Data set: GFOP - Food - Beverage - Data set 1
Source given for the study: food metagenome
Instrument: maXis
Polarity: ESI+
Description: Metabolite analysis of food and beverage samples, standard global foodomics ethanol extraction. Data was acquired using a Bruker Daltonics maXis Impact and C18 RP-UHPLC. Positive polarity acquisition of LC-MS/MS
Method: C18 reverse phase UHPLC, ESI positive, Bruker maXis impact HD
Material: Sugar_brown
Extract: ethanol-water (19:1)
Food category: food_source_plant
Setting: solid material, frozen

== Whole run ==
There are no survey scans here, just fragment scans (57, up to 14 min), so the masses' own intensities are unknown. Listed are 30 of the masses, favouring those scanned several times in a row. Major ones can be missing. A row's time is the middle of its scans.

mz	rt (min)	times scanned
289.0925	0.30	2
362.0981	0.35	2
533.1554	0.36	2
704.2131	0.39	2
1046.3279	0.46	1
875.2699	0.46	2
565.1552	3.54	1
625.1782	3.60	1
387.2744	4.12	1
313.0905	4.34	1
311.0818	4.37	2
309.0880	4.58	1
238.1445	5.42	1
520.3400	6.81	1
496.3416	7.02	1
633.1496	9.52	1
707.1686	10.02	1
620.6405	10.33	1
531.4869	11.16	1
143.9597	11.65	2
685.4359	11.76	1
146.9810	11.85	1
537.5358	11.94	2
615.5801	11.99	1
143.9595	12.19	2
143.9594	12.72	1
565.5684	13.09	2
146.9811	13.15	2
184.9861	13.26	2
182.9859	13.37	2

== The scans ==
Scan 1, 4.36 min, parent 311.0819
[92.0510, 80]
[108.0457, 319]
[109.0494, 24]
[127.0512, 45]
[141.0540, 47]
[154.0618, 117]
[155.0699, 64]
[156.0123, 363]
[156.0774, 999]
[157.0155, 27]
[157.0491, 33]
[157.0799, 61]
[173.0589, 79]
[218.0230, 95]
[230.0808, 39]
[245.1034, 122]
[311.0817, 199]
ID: Likely Sulfadimethoxine, COc1cc(NS(=O)(=O)c2ccc(N)cc2)nc(OC)n1 (C12H14N4O4S, [M+H]+). Likely class: Benzene and substituted derivatives.
Ranked candidates for C12H14N4O4S [M+H]+:
Sulfadimethoxine, COc1cc(NS(=O)(=O)c2ccc(N)cc2)nc(OC)n1: 79%
sulphamoprine, COc1cc(OC)nc(NS(=O)(=O)c2ccc(N)cc2)n1: 9%
Sulfadoxine, COc1ncnc(NS(=O)(=O)c2ccc(N)cc2)c1OC: 5%
none of these: 7%

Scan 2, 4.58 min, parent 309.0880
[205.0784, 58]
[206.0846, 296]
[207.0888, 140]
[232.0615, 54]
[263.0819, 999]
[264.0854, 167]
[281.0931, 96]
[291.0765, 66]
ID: Losses from the precursor: CH2O2 to 263.0819. Likely Flazin, O=C(O)c1cc2c([nH]c3ccccc32)c(-c2ccc(CO)o2)n1 (C17H12N2O4, [M+H]+). Likely class: Harmala alkaloids.
Ranked candidates for C17H12N2O4 [M+H]+:
Flazin, O=C(O)c1cc2c([nH]c3ccccc32)c(-c2ccc(CO)o2)n1: 81%
none of these: 19%

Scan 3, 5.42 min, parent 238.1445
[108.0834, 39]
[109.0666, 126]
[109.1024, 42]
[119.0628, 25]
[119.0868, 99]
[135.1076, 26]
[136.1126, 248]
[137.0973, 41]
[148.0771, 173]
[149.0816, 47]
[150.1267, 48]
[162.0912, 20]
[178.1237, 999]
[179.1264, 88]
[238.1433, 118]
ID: Losses from the precursor: C2H4O2 to 178.1237. C13H20NO3+; most likely C13H19NO3 as [M+H]+. No structure assigned. A better scan would help confirm this.

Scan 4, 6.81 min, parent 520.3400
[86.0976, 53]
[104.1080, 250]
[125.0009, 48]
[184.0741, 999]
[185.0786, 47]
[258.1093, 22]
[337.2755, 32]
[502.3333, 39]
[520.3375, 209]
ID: Level 3: LPC 18:2 | C26H50NO7P | [M+H]+.

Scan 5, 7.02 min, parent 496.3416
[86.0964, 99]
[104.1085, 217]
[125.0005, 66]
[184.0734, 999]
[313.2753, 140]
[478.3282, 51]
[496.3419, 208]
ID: [M+H]+ of LPC 16:0, C24H50NO7P; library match, given at the level the spectrum supports. (lysophosphatidylcholine)

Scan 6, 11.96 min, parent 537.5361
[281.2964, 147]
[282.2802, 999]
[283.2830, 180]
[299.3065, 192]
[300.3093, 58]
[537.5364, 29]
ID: Tentatively N-[2-(hexadecanoylamino)ethyl]hexadecanamide, CCCCCCCCCCCCCCCC(=O)NCCNC(=O)CCCCCCCCCCCCCCC or a related isomer (C34H68N2O2, [M+H]+). Likely class: Fatty Acyls.

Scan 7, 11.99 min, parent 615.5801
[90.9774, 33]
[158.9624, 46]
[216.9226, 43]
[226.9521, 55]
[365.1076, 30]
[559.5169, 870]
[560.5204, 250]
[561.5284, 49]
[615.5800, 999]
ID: Losses from the precursor: C4H8 to 559.5169. Tentatively CCCCCCCCCCCCCCCCCC(=O)NCCNC(=O)CCCCCCCCCCCCCCCCC or a related isomer (C38H76N2O2, [M+Na]+). This ion alone may not settle the call.

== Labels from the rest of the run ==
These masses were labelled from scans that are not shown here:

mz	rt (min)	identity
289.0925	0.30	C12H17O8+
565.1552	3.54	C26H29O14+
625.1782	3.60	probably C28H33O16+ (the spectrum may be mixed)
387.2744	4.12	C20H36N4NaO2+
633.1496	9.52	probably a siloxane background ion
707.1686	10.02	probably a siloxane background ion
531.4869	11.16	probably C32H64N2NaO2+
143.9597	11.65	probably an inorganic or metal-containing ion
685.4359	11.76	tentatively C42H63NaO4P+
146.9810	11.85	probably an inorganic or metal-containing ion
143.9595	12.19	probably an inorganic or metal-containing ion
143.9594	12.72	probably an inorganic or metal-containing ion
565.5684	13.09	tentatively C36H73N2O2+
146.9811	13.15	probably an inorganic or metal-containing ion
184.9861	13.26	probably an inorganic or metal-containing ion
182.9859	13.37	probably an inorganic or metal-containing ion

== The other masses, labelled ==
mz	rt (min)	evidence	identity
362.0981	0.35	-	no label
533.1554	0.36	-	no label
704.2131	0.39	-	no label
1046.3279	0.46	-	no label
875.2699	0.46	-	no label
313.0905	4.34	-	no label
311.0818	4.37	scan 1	likely Sulfadimethoxine, C12H14N4O4S [M+H]+, often an added standard
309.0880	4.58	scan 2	likely Flazin, C17H12N2O4 [M+H]+
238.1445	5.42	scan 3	probably C13H19NO3 [M+H]+
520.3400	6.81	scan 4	LPC 18:2, C26H50NO7P [M+H]+
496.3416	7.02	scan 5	putatively LPC 16:0, C24H50NO7P [M+H]+
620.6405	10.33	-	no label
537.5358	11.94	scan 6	tentatively N-[2-(hexadecanoylamino)ethyl]hexadecanamide or an isomer, C34H68N2O2 [M+H]+, usually a lab contaminant
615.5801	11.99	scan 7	tentatively CCCCCCCCCCCCCCCCCC(=O)NCCNC(=O)CCCCCCCCCCCCCCCCC or an isomer, C38H76N2O2 [M+Na]+, usually a lab contaminant

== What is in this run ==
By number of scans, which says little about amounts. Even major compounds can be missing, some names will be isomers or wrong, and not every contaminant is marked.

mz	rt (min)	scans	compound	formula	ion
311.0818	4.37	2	likely Sulfadimethoxine, often an added standard	C12H14N4O4S	[M+H]+
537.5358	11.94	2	tentatively N-[2-(hexadecanoylamino)ethyl]hexadecanamide or an isomer, usually a lab contaminant	C34H68N2O2	[M+H]+
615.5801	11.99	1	tentatively CCCCCCCCCCCCCCCCCC(=O)NCCNC(=O)CCCCCCCCCCCCCCCCC or an isomer, usually a lab contaminant	C38H76N2O2	[M+Na]+
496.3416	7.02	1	putatively LPC 16:0	C24H50NO7P	[M+H]+
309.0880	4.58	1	likely Flazin	C17H12N2O4	[M+H]+
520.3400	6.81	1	LPC 18:2	C26H50NO7P	[M+H]+